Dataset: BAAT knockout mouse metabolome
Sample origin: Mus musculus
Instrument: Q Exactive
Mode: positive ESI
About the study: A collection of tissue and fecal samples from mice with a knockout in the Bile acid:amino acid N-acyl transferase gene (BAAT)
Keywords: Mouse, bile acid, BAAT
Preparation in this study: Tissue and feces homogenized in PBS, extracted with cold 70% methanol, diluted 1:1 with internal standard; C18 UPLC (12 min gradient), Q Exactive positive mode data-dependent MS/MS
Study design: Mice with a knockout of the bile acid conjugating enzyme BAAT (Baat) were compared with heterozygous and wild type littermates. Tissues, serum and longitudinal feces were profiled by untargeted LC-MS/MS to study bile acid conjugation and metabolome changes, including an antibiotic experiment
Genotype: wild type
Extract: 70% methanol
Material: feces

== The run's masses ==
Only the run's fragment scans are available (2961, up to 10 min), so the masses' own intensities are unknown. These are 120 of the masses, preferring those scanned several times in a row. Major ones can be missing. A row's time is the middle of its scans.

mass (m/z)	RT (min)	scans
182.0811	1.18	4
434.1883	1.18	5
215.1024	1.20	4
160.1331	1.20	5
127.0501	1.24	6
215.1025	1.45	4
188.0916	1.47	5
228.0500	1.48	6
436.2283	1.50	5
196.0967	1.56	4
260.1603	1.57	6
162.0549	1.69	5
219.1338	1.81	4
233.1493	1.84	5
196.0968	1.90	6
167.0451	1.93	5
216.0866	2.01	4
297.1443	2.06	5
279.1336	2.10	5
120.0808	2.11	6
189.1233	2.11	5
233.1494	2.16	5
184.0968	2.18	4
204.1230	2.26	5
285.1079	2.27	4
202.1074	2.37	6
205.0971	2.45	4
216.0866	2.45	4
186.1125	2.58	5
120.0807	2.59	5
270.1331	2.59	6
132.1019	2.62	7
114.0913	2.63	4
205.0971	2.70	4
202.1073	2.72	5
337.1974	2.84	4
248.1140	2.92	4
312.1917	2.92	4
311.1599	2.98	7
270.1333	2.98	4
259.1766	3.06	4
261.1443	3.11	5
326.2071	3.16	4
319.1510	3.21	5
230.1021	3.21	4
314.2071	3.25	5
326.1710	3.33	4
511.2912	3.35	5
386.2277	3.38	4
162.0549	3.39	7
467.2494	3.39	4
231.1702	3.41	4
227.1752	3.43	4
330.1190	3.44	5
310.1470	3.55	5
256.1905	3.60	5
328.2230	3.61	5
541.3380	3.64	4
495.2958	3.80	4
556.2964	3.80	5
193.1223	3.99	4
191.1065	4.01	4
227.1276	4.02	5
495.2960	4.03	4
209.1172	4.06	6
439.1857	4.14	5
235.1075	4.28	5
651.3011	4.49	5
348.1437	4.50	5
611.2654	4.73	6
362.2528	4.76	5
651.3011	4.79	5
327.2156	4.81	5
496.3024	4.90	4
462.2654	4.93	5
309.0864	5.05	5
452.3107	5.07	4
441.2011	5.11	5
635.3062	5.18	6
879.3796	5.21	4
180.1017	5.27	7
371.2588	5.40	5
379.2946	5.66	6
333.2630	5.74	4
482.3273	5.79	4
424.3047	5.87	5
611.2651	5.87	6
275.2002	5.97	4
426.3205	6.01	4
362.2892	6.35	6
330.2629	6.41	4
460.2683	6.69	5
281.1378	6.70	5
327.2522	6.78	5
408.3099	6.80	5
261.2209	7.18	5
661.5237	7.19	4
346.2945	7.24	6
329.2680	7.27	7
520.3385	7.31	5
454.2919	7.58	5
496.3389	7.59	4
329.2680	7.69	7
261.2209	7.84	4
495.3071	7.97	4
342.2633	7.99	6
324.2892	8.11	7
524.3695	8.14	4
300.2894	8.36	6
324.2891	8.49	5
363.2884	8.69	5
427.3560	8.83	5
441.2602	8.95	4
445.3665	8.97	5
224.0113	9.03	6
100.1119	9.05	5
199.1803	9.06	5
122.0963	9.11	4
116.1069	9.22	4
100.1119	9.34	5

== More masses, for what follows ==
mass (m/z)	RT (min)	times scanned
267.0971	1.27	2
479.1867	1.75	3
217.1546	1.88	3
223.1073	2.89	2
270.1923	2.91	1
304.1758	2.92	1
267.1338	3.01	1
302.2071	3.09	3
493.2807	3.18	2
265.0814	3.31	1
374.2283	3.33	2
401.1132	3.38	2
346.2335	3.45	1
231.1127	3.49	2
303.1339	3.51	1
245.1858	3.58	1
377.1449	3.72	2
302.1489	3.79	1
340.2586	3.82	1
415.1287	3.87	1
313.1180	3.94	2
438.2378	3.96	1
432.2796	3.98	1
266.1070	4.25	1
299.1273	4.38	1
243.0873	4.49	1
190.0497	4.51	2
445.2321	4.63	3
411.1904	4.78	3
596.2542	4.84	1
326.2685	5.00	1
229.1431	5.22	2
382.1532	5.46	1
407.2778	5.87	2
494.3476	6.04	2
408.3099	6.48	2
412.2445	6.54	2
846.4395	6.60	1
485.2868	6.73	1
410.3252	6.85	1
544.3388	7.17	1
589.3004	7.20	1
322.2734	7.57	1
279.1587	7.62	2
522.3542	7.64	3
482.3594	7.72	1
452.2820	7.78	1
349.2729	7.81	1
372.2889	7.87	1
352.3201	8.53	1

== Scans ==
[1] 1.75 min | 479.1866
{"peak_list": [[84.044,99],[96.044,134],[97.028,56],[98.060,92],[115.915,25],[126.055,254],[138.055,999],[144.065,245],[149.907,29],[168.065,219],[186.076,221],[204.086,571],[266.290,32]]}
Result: Likely (NAG)(NAM)-None, CC(=O)NC1C(OC2C(CO)OC(O)C(NC(C)=O)C2OC(C)C(=O)O)OC(CO)C(O)C1O or a close isomer (C19H32N2O13, [M+H-H2O]+). Likely class: Organooxygen compounds.
Ranked candidates:
- (NAG)(NAM)-None, CC(=O)NC1C(OC2C(CO)OC(O)C(NC(C)=O)C2OC(C)C(=O)O)OC(CO)C(O)C1O as [M+H-H2O]+: 0.48
- (NAG)(anNAM)-None, CC(=O)NC1C(OC2C3COC(O3)C(NC(C)=O)C2OC(C)C(=O)O)OC(CO)C(O)C1O as [M+H]+: 0.07
- beta-MurNAc-(1->4)-GlcpNAc, CC(=O)NC1C(O)OC(CO)C(OC2OC(CO)C(O)C(OC(C)C(=O)O)C2NC(C)=O)C1O as [M+H-H2O]+: 0.07
- CC(=O)NC1C(OC(=O)C(C)OC2C(O)C(CO)OC(O)C2NC(C)=O)OC(CO)C(O)C1O as [M+H-H2O]+: 0.03
- not listed: 0.35

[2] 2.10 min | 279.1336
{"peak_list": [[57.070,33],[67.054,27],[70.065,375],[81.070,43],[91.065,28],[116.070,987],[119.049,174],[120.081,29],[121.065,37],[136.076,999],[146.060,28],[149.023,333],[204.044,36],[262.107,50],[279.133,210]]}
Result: Level 2: tyrosyl-proline | C14H18N2O4 | [M+H]+ | NC(Cc1ccc(O)cc1)C(=O)N1CCCC1C(=O)O

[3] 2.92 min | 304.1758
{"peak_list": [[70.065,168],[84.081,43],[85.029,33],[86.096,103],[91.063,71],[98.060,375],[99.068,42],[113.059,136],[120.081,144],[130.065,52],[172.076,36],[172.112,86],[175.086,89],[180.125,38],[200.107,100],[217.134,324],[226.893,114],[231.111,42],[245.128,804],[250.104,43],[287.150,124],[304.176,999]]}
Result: Mass differences fit NH3 to 287.150. Likely N=C(N)NCCCC1NC(=O)C(Cc2ccccc2)NC1=O or a close isomer (C15H21N5O2, [M+H]+). Likely class: Carboxylic acids and derivatives.

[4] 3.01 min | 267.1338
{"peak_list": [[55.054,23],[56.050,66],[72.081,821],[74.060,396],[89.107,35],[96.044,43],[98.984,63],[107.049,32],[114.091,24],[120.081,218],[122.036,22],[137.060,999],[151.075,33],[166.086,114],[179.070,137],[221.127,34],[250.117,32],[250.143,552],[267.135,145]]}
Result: Likely H-Thr-Phe-OH, CC(O)C(N)C(=O)NC(Cc1ccccc1)C(=O)O or a close isomer (C13H18N2O4, [M+H]+). Likely class: Carboxylic acids and derivatives.

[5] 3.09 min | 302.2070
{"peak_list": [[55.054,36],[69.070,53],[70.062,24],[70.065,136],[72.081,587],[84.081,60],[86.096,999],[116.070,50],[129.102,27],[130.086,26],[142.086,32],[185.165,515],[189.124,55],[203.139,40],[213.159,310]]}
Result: [M+H]+ of C14H27N3O4; a weak lead is Ile-Val-Ala, CCC(C)C(N)C(=O)NC(C(=O)NC(C)C(=O)O)C(C)C or something close to it. Likely class: Polypeptides.
Ranked candidates for C14H27N3O4 [M+H]+:
- Ile-Val-Ala, CCC(C)C(N)C(=O)NC(C(=O)NC(C)C(=O)O)C(C)C: 0.24
- Val-Ile-Ala, CCC(C)C(NC(=O)C(N)C(C)C)C(=O)NC(C)C(=O)O: 0.04
- Leu-Val-Ala, CC(C)CC(N)C(=O)NC(C(=O)NC(C)C(=O)O)C(C)C: 0.03
- not listed: 0.69

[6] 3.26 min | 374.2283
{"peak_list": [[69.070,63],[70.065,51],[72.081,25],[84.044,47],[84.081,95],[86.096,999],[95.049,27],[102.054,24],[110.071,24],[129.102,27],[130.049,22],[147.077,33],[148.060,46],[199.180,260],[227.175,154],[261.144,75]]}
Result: [M+H]+ of C17H31N3O6; a weak lead is Ile-Ile-Glu, CCC(C)C(N)C(=O)NC(C(=O)NC(CCC(=O)O)C(=O)O)C(C)CC or something close to it.
Ranked candidates for C17H31N3O6 [M+H]+:
- Ile-Ile-Glu, CCC(C)C(N)C(=O)NC(C(=O)NC(CCC(=O)O)C(=O)O)C(C)CC: 0.17
- Leu-Leu-Glu, CC(C)CC(N)C(=O)NC(CC(C)C)C(=O)NC(CCC(=O)O)C(=O)O: 0.10
- Ile-Leu-Glu, CCC(C)C(N)C(=O)NC(CC(C)C)C(=O)NC(CCC(=O)O)C(=O)O: 0.07
- Leu-Ile-Glu, CCC(C)C(NC(=O)C(N)CC(C)C)C(=O)NC(CCC(=O)O)C(=O)O: 0.05
- not listed: 0.61

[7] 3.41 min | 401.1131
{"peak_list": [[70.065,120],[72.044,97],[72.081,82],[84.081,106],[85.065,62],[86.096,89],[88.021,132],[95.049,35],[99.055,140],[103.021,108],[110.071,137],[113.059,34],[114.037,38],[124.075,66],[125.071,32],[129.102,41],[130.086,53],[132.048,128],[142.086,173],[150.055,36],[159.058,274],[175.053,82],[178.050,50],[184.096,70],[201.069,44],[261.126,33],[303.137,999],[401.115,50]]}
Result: Mass differences fit H3PO4 to 303.137. [M+H]+ of C13H25N2O8PS; best candidate, uncertain: S-acetylphosphopantotheine, CC(=O)SCCNC(=O)CCNC(=O)C(O)C(C)(C)COP(=O)(O)O. Likely class: Carboxylic acids and derivatives.
Ranked candidates for C13H25N2O8PS [M+H]+:
- S-acetylphosphopantotheine, CC(=O)SCCNC(=O)CCNC(=O)C(O)C(C)(C)COP(=O)(O)O: 0.67
- not listed: 0.33

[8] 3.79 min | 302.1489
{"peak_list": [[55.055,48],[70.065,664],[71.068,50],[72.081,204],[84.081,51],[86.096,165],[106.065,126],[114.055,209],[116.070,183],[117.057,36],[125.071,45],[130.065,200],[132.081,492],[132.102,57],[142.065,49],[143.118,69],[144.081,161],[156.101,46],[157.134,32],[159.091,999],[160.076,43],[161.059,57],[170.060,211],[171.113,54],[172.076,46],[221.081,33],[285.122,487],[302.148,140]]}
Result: Mass differences fit NH3 to 285.122. Likely trp-pro, NC(Cc1c[nH]c2ccccc12)C(=O)N1CCCC1C(=O)O or a close isomer (C16H19N3O3, [M+H]+). Likely class: Carboxylic acids and derivatives.

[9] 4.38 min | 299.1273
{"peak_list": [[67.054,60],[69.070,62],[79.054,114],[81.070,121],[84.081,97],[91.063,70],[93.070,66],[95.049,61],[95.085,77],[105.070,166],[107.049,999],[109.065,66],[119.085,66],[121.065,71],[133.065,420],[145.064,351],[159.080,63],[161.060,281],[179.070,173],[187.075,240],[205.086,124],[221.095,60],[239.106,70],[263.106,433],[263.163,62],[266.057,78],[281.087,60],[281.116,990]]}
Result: [M+H]+ of C18H18O4. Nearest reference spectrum Enterolactone, O=C1OCC(Cc2cccc(O)c2)C1Cc1cccc(O)c1; the fit is partial, so an isomer is as likely.

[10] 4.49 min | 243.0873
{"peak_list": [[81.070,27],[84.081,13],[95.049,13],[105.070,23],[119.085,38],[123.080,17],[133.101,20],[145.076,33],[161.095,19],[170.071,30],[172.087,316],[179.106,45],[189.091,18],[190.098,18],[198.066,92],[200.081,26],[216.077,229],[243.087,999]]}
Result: [M+H]+, C12H10N4O2, Cc1cc2nc3[nH]c(=O)[nH]c(=O)c3nc2cc1C, lumichrome [level 2]. (Pteridines and derivatives)

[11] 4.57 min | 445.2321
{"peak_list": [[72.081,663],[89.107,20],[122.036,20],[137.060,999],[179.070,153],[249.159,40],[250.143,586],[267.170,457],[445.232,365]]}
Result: [M+H]+ of C24H32N2O6; best candidate, uncertain: JBIR-94, COc1cc(CCC(=O)NCCCCNC(=O)CCc2ccc(O)c(OC)c2)ccc1O.
Ranked candidates for C24H32N2O6 [M+H]+:
- JBIR-94, COc1cc(CCC(=O)NCCCCNC(=O)CCc2ccc(O)c(OC)c2)ccc1O: 0.69
- not listed: 0.31

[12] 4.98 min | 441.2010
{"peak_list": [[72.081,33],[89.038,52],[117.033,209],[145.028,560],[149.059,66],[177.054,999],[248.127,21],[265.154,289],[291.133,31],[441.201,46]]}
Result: Formula C24H28N2O6, ion [M+H]+. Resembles Diferuloyl putrescine (COc1cc(C=CC(=O)NCCCCNC(=O)C=Cc2ccc(O)c(OC)c2)ccc1O) but not peak for peak; possibly an isomer. (Phenols)

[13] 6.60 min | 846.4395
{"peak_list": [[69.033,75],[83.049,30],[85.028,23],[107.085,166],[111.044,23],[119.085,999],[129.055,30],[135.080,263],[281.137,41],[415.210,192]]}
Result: [2M+NH4]+ of C24H30O6; a weak lead is Eplerenone, COC(=O)C1CC2=CC(=O)CCC2(C)C23OC2CC2(C)C(CCC24CCC(=O)O4)C13 or something close to it. This ion alone may not settle the call.

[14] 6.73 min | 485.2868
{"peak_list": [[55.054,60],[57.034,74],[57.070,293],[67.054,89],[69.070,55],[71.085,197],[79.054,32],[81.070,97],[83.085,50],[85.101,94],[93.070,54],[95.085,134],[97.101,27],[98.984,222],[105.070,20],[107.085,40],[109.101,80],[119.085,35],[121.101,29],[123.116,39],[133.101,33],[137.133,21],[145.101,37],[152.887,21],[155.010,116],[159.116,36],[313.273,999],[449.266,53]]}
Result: Tentatively the lipid LPG 16:0 (C22H45O9P, [M+H]+).

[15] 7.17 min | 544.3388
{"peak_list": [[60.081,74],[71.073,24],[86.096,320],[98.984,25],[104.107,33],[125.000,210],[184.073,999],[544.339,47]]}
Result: LPC 20:4, C28H50NO7P, [M+H]+; lysophosphatidylcholine by its class-specific fragments. Double-bond position and branching are not determined.

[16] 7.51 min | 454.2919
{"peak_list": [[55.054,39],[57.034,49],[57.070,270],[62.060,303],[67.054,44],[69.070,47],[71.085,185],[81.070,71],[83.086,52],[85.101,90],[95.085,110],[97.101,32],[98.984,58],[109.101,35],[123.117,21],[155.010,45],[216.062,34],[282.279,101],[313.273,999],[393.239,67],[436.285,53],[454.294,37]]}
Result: lysophosphatidylethanolamine; LPE 16:0; C21H44NO7P; [M+H]+.

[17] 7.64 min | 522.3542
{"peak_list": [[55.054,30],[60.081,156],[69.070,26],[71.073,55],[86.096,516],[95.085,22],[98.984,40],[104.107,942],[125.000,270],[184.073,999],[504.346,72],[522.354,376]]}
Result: LPC 18:1, C26H52NO7P, [M+H]+; lysophosphatidylcholine by its class-specific fragments.

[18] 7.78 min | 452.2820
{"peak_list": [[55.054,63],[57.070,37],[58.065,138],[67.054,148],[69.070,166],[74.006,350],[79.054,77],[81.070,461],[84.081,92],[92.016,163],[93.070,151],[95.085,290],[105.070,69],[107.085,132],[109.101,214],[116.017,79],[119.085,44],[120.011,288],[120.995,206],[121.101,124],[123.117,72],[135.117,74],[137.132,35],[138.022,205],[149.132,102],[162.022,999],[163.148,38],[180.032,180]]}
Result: [M+H]+ of C25H41NO4S; best candidate, uncertain: CC(=O)NC(CS(=O)CC=C(C)CCC=C(C)CCC=C(C)CCC=C(C)C)C(=O)O.
Ranked candidates for C25H41NO4S [M+H]+:
- CC(=O)NC(CS(=O)CC=C(C)CCC=C(C)CCC=C(C)CCC=C(C)C)C(=O)O: 0.52
- not listed: 0.48

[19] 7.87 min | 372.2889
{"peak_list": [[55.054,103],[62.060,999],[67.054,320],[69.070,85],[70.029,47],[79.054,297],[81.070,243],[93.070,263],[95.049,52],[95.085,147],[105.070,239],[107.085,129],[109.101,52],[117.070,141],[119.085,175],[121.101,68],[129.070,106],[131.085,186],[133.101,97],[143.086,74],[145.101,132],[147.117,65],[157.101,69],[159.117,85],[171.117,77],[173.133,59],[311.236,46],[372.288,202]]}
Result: NAE 22:6, C24H37NO2, [M+H]+; N-acylethanolamine by its class-specific fragments. The chain is known only by its carbons and double bonds.

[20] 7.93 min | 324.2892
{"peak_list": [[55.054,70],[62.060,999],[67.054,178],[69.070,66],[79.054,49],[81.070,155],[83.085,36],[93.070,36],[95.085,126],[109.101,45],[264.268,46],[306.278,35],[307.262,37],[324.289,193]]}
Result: Lipid NAE 18:2 (C20H37NO2, [M+H]+); chains and positions are not fixed.

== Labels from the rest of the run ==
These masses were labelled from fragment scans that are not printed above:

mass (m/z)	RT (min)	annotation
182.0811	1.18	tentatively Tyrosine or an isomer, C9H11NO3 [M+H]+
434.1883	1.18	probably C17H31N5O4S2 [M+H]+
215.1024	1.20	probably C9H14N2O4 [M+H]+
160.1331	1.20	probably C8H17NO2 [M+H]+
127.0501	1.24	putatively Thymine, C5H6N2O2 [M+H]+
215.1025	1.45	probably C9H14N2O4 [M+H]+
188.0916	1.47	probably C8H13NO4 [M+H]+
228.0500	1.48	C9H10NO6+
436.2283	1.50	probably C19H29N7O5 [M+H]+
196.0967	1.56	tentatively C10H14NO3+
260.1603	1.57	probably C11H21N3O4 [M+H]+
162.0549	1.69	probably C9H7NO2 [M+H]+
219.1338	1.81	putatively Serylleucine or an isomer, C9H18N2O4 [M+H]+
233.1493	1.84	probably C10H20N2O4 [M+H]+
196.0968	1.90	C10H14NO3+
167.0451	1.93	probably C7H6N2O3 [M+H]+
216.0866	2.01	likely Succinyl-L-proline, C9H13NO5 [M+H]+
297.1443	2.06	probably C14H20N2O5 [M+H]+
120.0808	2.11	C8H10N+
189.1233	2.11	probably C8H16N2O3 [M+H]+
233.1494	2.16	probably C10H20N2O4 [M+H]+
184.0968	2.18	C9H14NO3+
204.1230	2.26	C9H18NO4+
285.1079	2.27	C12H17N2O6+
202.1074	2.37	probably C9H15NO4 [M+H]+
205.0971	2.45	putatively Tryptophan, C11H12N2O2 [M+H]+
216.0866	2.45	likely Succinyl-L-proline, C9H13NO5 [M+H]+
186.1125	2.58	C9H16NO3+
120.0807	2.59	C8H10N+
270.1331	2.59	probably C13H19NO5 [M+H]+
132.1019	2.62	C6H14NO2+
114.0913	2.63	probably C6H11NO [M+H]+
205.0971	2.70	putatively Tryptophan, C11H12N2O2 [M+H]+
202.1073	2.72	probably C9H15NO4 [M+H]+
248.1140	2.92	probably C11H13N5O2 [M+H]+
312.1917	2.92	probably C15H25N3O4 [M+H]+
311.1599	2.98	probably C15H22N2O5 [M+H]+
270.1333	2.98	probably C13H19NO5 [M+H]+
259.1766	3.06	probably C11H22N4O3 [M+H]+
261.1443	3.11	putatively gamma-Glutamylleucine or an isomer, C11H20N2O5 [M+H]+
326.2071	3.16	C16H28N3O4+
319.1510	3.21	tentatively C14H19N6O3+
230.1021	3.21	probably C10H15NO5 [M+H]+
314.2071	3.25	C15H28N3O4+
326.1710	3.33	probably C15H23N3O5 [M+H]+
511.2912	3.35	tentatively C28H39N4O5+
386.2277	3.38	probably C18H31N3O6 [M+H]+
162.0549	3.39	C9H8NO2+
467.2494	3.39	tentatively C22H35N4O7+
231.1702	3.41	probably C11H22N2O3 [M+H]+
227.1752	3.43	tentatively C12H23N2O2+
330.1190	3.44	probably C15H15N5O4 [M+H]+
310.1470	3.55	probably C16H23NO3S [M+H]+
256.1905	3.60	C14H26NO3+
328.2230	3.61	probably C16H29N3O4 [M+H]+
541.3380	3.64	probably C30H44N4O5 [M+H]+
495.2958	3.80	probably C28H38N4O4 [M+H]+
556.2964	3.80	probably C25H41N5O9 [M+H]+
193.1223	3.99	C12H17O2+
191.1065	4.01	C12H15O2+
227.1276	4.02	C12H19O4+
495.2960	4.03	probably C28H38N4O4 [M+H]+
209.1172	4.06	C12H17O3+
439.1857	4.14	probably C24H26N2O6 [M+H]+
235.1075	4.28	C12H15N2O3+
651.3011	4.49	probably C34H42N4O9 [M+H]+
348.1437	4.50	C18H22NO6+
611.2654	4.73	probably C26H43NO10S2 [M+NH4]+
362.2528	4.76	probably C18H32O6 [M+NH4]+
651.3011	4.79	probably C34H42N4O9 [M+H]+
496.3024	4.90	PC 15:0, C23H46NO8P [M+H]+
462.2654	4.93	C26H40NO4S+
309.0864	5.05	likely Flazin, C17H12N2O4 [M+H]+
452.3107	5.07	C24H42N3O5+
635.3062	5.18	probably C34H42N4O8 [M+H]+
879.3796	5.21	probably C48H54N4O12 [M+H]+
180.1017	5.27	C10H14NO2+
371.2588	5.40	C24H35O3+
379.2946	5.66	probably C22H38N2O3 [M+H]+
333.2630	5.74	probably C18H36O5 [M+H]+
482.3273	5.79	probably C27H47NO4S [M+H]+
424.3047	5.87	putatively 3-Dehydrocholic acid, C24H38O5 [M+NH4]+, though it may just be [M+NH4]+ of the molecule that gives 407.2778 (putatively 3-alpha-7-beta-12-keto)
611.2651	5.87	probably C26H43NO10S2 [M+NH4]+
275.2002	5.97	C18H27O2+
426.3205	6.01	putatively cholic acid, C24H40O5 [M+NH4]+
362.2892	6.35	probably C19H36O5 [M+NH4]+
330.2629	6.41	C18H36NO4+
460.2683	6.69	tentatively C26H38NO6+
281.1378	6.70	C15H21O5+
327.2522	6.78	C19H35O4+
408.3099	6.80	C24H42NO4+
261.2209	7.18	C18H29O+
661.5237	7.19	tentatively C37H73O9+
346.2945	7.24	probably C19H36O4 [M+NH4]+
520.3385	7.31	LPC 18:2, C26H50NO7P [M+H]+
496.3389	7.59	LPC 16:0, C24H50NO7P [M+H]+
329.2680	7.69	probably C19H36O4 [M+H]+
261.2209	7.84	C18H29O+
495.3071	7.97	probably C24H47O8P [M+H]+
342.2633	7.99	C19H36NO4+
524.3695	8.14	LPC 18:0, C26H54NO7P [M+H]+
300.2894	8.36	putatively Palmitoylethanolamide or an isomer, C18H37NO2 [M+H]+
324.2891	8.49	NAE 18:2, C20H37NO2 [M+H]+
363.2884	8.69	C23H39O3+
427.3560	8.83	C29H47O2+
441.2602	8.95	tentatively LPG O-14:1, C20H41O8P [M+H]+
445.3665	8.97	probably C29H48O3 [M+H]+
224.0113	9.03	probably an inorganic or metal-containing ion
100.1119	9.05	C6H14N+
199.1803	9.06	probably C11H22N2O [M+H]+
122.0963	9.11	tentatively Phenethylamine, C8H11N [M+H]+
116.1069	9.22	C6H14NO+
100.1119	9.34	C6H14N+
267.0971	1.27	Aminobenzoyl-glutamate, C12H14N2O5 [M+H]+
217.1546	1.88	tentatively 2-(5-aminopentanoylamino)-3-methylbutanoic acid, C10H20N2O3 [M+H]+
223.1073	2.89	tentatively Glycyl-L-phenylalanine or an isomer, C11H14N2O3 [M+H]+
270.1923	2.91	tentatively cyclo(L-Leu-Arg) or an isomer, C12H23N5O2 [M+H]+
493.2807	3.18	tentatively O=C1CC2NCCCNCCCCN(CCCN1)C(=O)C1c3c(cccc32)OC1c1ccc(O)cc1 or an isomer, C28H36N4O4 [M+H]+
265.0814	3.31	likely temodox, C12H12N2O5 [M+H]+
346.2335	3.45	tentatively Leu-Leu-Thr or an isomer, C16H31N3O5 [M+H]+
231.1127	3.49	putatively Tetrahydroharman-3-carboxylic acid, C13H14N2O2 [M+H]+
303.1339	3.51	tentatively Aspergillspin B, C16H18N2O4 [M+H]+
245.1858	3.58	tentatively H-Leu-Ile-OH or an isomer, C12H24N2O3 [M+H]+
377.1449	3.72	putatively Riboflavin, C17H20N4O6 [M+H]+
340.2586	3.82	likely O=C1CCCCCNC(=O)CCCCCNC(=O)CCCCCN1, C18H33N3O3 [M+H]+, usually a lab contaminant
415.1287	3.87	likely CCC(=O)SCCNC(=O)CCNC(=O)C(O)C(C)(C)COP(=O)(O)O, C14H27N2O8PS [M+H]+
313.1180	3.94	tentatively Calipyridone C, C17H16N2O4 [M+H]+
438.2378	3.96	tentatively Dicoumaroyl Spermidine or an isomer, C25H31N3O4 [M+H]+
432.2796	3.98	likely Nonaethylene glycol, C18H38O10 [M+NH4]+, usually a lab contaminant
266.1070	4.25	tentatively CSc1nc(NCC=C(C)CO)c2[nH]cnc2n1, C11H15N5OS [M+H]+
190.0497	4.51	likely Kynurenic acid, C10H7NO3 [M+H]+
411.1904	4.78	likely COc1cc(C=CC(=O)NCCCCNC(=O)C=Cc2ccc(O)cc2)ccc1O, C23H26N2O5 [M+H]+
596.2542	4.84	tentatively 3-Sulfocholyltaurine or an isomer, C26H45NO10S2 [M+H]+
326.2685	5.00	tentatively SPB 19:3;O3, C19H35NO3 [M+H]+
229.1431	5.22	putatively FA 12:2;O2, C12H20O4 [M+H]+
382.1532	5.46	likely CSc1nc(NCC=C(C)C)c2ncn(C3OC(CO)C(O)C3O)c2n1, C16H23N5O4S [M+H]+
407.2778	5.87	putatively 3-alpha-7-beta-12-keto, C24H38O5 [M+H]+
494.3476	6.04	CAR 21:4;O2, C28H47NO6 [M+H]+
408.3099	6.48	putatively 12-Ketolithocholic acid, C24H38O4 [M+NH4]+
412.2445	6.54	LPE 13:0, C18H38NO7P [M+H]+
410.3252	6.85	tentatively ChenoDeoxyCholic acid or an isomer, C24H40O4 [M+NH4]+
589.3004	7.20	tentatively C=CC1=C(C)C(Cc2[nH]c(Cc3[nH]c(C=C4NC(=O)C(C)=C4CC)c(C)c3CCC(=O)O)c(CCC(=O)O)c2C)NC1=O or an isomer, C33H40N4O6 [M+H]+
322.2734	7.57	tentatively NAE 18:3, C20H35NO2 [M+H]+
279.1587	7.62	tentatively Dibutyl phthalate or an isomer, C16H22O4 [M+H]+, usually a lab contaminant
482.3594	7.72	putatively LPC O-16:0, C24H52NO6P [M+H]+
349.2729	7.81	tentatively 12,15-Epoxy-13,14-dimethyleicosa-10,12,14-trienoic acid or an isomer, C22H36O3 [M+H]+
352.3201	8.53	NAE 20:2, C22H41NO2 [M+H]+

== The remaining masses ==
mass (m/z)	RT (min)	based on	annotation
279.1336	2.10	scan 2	putatively tyrosyl-proline, C14H18N2O4 [M+H]+
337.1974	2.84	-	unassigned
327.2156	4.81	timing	probably [M+H-H2O]+ of the molecule that gives 362.2528 (C18H32O6)
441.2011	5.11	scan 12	tentatively Diferuloyl putrescine or an isomer, C24H28N2O6 [M+H]+
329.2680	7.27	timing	probably [M+H]+ of the molecule that gives 346.2945 (C19H36O4)
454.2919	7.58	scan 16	LPE 16:0, C21H44NO7P [M+H]+
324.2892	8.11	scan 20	NAE 18:2, C20H37NO2 [M+H]+
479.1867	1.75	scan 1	likely (NAG)(NAM)-None or an isomer, C19H32N2O13 [M+H-H2O]+
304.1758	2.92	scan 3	likely N=C(N)NCCCC1NC(=O)C(Cc2ccccc2)NC1=O or an isomer, C15H21N5O2 [M+H]+
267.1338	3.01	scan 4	likely H-Thr-Phe-OH or an isomer, C13H18N2O4 [M+H]+
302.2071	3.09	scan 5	tentatively Ile-Val-Ala or an isomer, C14H27N3O4 [M+H]+
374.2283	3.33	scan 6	tentatively Ile-Ile-Glu or an isomer, C17H31N3O6 [M+H]+
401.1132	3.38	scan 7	tentatively S-acetylphosphopantotheine, C13H25N2O8PS [M+H]+
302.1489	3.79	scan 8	likely trp-pro or an isomer, C16H19N3O3 [M+H]+
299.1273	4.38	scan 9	tentatively Enterolactone or an isomer, C18H18O4 [M+H]+
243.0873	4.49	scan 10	putatively lumichrome, C12H10N4O2 [M+H]+
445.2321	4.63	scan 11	tentatively JBIR-94, C24H32N2O6 [M+H]+
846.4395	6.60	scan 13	tentatively Eplerenone or an isomer, C24H30O6 [2M+NH4]+
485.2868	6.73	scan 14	tentatively LPG 16:0, C22H45O9P [M+H]+
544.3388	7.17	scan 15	LPC 20:4, C28H50NO7P [M+H]+
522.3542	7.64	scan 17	LPC 18:1, C26H52NO7P [M+H]+
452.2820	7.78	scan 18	tentatively CC(=O)NC(CS(=O)CC=C(C)CCC=C(C)CCC=C(C)CCC=C(C)C)C(=O)O, C25H41NO4S [M+H]+
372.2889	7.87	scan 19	NAE 22:6, C24H37NO2 [M+H]+

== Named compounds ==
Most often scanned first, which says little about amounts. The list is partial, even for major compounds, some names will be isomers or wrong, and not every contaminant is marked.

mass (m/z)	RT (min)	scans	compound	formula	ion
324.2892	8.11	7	NAE 18:2	C20H37NO2	[M+H]+
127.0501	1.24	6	putatively Thymine	C5H6N2O2	[M+H]+
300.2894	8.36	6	putatively Palmitoylethanolamide or an isomer	C18H37NO2	[M+H]+
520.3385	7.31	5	LPC 18:2	C26H50NO7P	[M+H]+
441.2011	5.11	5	tentatively Diferuloyl putrescine or an isomer	C24H28N2O6	[M+H]+
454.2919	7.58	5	LPE 16:0	C21H44NO7P	[M+H]+
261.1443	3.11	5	putatively gamma-Glutamylleucine or an isomer	C11H20N2O5	[M+H]+
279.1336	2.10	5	putatively tyrosyl-proline	C14H18N2O4	[M+H]+
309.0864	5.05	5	likely Flazin	C17H12N2O4	[M+H]+
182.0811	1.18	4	tentatively Tyrosine or an isomer	C9H11NO3	[M+H]+
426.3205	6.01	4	putatively cholic acid	C24H40O5	[M+NH4]+
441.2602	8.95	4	tentatively LPG O-14:1	C20H41O8P	[M+H]+
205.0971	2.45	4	putatively Tryptophan	C11H12N2O2	[M+H]+
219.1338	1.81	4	putatively Serylleucine or an isomer	C9H18N2O4	[M+H]+
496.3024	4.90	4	PC 15:0	C23H46NO8P	[M+H]+
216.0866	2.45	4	likely Succinyl-L-proline	C9H13NO5	[M+H]+
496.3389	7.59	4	LPC 16:0	C24H50NO7P	[M+H]+
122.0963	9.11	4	tentatively Phenethylamine	C8H11N	[M+H]+
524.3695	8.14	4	LPC 18:0	C26H54NO7P	[M+H]+
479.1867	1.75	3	likely (NAG)(NAM)-None or an isomer	C19H32N2O13	[M+H-H2O]+
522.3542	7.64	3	LPC 18:1	C26H52NO7P	[M+H]+
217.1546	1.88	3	tentatively 2-(5-aminopentanoylamino)-3-methylbutanoic acid	C10H20N2O3	[M+H]+
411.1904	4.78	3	likely COc1cc(C=CC(=O)NCCCCNC(=O)C=Cc2ccc(O)cc2)ccc1O	C23H26N2O5	[M+H]+
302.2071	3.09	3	tentatively Ile-Val-Ala or an isomer	C14H27N3O4	[M+H]+
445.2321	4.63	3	tentatively JBIR-94	C24H32N2O6	[M+H]+
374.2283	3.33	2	tentatively Ile-Ile-Glu or an isomer	C17H31N3O6	[M+H]+
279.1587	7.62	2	tentatively Dibutyl phthalate or an isomer, usually a lab contaminant	C16H22O4	[M+H]+
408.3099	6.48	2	putatively 12-Ketolithocholic acid	C24H38O4	[M+NH4]+
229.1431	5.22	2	putatively FA 12:2;O2	C12H20O4	[M+H]+
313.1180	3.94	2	tentatively Calipyridone C	C17H16N2O4	[M+H]+
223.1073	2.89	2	tentatively Glycyl-L-phenylalanine or an isomer	C11H14N2O3	[M+H]+
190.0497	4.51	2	likely Kynurenic acid	C10H7NO3	[M+H]+
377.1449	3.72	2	putatively Riboflavin	C17H20N4O6	[M+H]+
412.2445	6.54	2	LPE 13:0	C18H38NO7P	[M+H]+
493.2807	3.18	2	tentatively O=C1CC2NCCCNCCCCN(CCCN1)C(=O)C1c3c(cccc32)OC1c1ccc(O)cc1 or an isomer	C28H36N4O4	[M+H]+
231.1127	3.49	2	putatively Tetrahydroharman-3-carboxylic acid	C13H14N2O2	[M+H]+
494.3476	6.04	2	CAR 21:4;O2	C28H47NO6	[M+H]+
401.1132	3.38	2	tentatively S-acetylphosphopantotheine	C13H25N2O8PS	[M+H]+
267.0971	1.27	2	Aminobenzoyl-glutamate	C12H14N2O5	[M+H]+
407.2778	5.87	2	putatively 3-alpha-7-beta-12-keto	C24H38O5	[M+H]+
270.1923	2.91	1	tentatively cyclo(L-Leu-Arg) or an isomer	C12H23N5O2	[M+H]+
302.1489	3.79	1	likely trp-pro or an isomer	C16H19N3O3	[M+H]+
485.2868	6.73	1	tentatively LPG 16:0	C22H45O9P	[M+H]+
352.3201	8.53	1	NAE 20:2	C22H41NO2	[M+H]+
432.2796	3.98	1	likely Nonaethylene glycol, usually a lab contaminant	C18H38O10	[M+NH4]+
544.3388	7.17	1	LPC 20:4	C28H50NO7P	[M+H]+
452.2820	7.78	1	tentatively CC(=O)NC(CS(=O)CC=C(C)CCC=C(C)CCC=C(C)CCC=C(C)C)C(=O)O	C25H41NO4S	[M+H]+
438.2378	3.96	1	tentatively Dicoumaroyl Spermidine or an isomer	C25H31N3O4	[M+H]+
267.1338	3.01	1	likely H-Thr-Phe-OH or an isomer	C13H18N2O4	[M+H]+
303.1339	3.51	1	tentatively Aspergillspin B	C16H18N2O4	[M+H]+
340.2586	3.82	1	likely O=C1CCCCCNC(=O)CCCCCNC(=O)CCCCCN1, usually a lab contaminant	C18H33N3O3	[M+H]+
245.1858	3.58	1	tentatively H-Leu-Ile-OH or an isomer	C12H24N2O3	[M+H]+
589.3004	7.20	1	tentatively C=CC1=C(C)C(Cc2[nH]c(Cc3[nH]c(C=C4NC(=O)C(C)=C4CC)c(C)c3CCC(=O)O)c(CCC(=O)O)c2C)NC1=O or an isomer	C33H40N4O6	[M+H]+
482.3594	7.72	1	putatively LPC O-16:0	C24H52NO6P	[M+H]+
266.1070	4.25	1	tentatively CSc1nc(NCC=C(C)CO)c2[nH]cnc2n1	C11H15N5OS	[M+H]+
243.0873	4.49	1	putatively lumichrome	C12H10N4O2	[M+H]+
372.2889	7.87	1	NAE 22:6	C24H37NO2	[M+H]+
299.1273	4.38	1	tentatively Enterolactone or an isomer	C18H18O4	[M+H]+
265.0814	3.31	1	likely temodox	C12H12N2O5	[M+H]+
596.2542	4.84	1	tentatively 3-Sulfocholyltaurine or an isomer	C26H45NO10S2	[M+H]+
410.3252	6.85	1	tentatively ChenoDeoxyCholic acid or an isomer	C24H40O4	[M+NH4]+
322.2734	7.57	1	tentatively NAE 18:3	C20H35NO2	[M+H]+
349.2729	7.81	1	tentatively 12,15-Epoxy-13,14-dimethyleicosa-10,12,14-trienoic acid or an isomer	C22H36O3	[M+H]+
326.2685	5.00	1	tentatively SPB 19:3;O3	C19H35NO3	[M+H]+
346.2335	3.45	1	tentatively Leu-Leu-Thr or an isomer	C16H31N3O5	[M+H]+
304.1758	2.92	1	likely N=C(N)NCCCC1NC(=O)C(Cc2ccccc2)NC1=O or an isomer	C15H21N5O2	[M+H]+
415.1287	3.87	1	likely CCC(=O)SCCNC(=O)CCNC(=O)C(O)C(C)(C)COP(=O)(O)O	C14H27N2O8PS	[M+H]+
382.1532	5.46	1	likely CSc1nc(NCC=C(C)C)c2ncn(C3OC(CO)C(O)C3O)c2n1	C16H23N5O4S	[M+H]+
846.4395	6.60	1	tentatively Eplerenone or an isomer	C24H30O6	[2M+NH4]+